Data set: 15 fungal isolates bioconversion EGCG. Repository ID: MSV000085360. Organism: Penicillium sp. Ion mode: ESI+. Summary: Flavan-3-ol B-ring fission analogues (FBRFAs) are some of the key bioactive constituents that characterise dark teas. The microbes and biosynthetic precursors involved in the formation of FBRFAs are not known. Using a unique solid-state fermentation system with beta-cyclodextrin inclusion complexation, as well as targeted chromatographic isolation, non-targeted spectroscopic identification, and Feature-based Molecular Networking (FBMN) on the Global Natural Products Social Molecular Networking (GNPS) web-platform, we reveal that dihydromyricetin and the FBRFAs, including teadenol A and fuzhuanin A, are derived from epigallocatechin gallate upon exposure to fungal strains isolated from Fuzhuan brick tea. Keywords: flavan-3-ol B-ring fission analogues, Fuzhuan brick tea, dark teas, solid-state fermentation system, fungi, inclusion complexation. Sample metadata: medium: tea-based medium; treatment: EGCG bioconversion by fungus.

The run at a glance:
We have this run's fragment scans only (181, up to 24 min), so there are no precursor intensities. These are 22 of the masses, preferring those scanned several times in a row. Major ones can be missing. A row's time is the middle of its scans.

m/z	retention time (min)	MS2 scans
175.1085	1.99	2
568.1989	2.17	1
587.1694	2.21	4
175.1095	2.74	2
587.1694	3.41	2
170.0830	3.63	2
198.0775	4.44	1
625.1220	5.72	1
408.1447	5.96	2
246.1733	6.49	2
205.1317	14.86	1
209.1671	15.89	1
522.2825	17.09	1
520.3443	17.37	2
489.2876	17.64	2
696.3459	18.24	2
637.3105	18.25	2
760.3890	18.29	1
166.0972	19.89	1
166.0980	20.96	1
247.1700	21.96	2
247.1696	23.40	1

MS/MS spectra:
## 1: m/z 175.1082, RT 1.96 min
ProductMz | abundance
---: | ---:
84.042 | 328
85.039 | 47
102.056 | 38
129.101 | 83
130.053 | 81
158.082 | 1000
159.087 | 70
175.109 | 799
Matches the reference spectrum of Theanine. Formula C7H14N2O3, ion [M+H]+, structure CCNC(=O)CCC(N)C(=O)O. Alternative with the same formula: N-Alpha-Acetyl-Ornithine (CC(=O)NC(CCCN)C(=O)O). Belongs to Carboxylic acids and derivatives.
Assigned peaks: 129.101: C6H13N2O+ (loss of CH2O2); 158.082: C7H12NO3+ (loss of NH3); 175.109: precursor

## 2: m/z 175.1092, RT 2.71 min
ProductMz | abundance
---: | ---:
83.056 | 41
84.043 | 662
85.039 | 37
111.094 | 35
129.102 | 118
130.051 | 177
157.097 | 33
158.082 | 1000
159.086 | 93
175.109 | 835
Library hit: Theanine; C7H14N2O3; [M+H]+; CCNC(=O)CCC(N)C(=O)O. The spectrum does not separate it from N-Alpha-Acetyl-Ornithine (CC(=O)NC(CCCN)C(=O)O). Belongs to Organic acids and derivatives / Carboxylic acids and derivatives.
Assigned peaks: 84.043: C4H6NO+ (loss of C3H9NO2); 129.102: C6H13N2O+ (loss of CH2O2); 130.051: C5H8NO3+ (loss of C2H7N); 158.082: C7H12NO3+ (loss of NH3); 175.109: precursor

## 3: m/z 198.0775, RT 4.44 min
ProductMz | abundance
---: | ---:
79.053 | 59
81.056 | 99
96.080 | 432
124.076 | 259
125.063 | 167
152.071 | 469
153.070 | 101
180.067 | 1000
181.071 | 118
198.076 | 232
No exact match. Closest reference: 4-Aminophenylacetic acid, Nc1ccc(CC(=O)O)cc1 ([M+H]+ 152.0706), shifted by +46.0055 (+CH2O2). (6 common, 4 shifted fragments) So [M+H]+ of C9H11NO4. The formula is firmer than the structure.
Assigned peaks: 79.053: C6H7+; 96.080: C6H10N+; 124.076: C7H10NO+ (loss of C2H2O3); 152.071: C8H10NO2+ (loss of CH2O2); 180.067: C9H10NO3+ (loss of H2O); 198.076: precursor

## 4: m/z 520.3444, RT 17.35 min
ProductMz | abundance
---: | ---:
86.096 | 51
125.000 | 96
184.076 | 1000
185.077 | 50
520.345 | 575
Probably LPC 18:2, C26H50NO7P, as [M+H]+.
Assigned peaks: 86.096: C5H12N+; 125.000: C2H6O4P+; 184.076: C12H10NO+; 520.345: precursor

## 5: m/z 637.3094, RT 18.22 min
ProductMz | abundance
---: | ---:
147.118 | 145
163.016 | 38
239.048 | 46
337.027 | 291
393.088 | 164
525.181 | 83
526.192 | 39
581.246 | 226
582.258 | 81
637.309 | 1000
Likely formula C33H50O8P2 ([M+H]+, ion C33H51O8P2+).
Assigned peaks: 147.118: C11H15+; 163.016: C5H8O4P+; 393.088: C15H23O8P2+; 525.181: C25H35O8P2+; 581.246: C29H43O8P2+ (loss of C4H8); 637.309: precursor
Candidates for C33H50O8P2 [M+H]+, with the chance of each: CC(C)(C)c1ccc(OP2(=O)OCC3(CO2)COP(=O)(Oc2ccc(C(C)(C)C)cc2C(C)(C)C)OC3)c(C(C)(C)C)c1, p=0.48; none of these, p=0.52

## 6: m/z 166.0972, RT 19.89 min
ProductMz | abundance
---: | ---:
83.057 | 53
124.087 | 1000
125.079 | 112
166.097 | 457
Likely formula C8H11N3O ([M+H]+, ion C8H12N3O+).
Assigned peaks: 124.087: C6H10N3+ (loss of C2H2O); 166.097: precursor

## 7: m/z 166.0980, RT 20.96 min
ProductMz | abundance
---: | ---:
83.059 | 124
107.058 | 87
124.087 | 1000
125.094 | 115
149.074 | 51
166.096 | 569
Likely formula C8H11N3O ([M+H]+, ion C8H12N3O+).
Assigned peaks: 83.059: C4H7N2+ (loss of C4H5NO); 124.087: C6H10N3+ (loss of C2H2O); 166.096: precursor
Candidates for C8H11N3O [M+H]+, with the chance of each: CC(=O)Nc1nc(N)ccc1C (in silico), p=0.09; CC(=O)Nc1cc(C)cc(N)n1 (in silico), p=0.04; CC(=O)Nc1ccc(C)c(N)n1 (in silico), p=0.04; none of these, p=0.83

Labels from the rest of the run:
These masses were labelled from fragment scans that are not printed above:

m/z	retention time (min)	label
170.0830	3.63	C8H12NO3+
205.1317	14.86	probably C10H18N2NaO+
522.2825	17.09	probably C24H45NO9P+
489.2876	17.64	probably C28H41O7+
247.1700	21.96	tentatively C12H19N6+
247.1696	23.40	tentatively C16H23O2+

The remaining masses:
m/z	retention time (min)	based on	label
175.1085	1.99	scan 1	putatively Theanine or an isomer, C7H14N2O3 [M+H]+
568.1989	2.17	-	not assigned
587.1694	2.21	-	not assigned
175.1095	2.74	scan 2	putatively Theanine or an isomer, C7H14N2O3 [M+H]+
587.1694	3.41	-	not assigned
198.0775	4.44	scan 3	probably C9H11NO4 [M+H]+
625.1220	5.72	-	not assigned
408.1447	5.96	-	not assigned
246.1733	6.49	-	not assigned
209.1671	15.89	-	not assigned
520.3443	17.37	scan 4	likely LPC 18:2, C26H50NO7P [M+H]+
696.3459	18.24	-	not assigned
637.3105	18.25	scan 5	probably C33H50O8P2 [M+H]+
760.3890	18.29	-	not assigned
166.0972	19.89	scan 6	probably C8H11N3O [M+H]+
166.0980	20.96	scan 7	probably C8H11N3O [M+H]+

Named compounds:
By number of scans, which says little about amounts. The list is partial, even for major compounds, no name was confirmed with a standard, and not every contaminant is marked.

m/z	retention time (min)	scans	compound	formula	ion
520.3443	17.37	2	likely LPC 18:2	C26H50NO7P	[M+H]+
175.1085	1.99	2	putatively Theanine or an isomer	C7H14N2O3	[M+H]+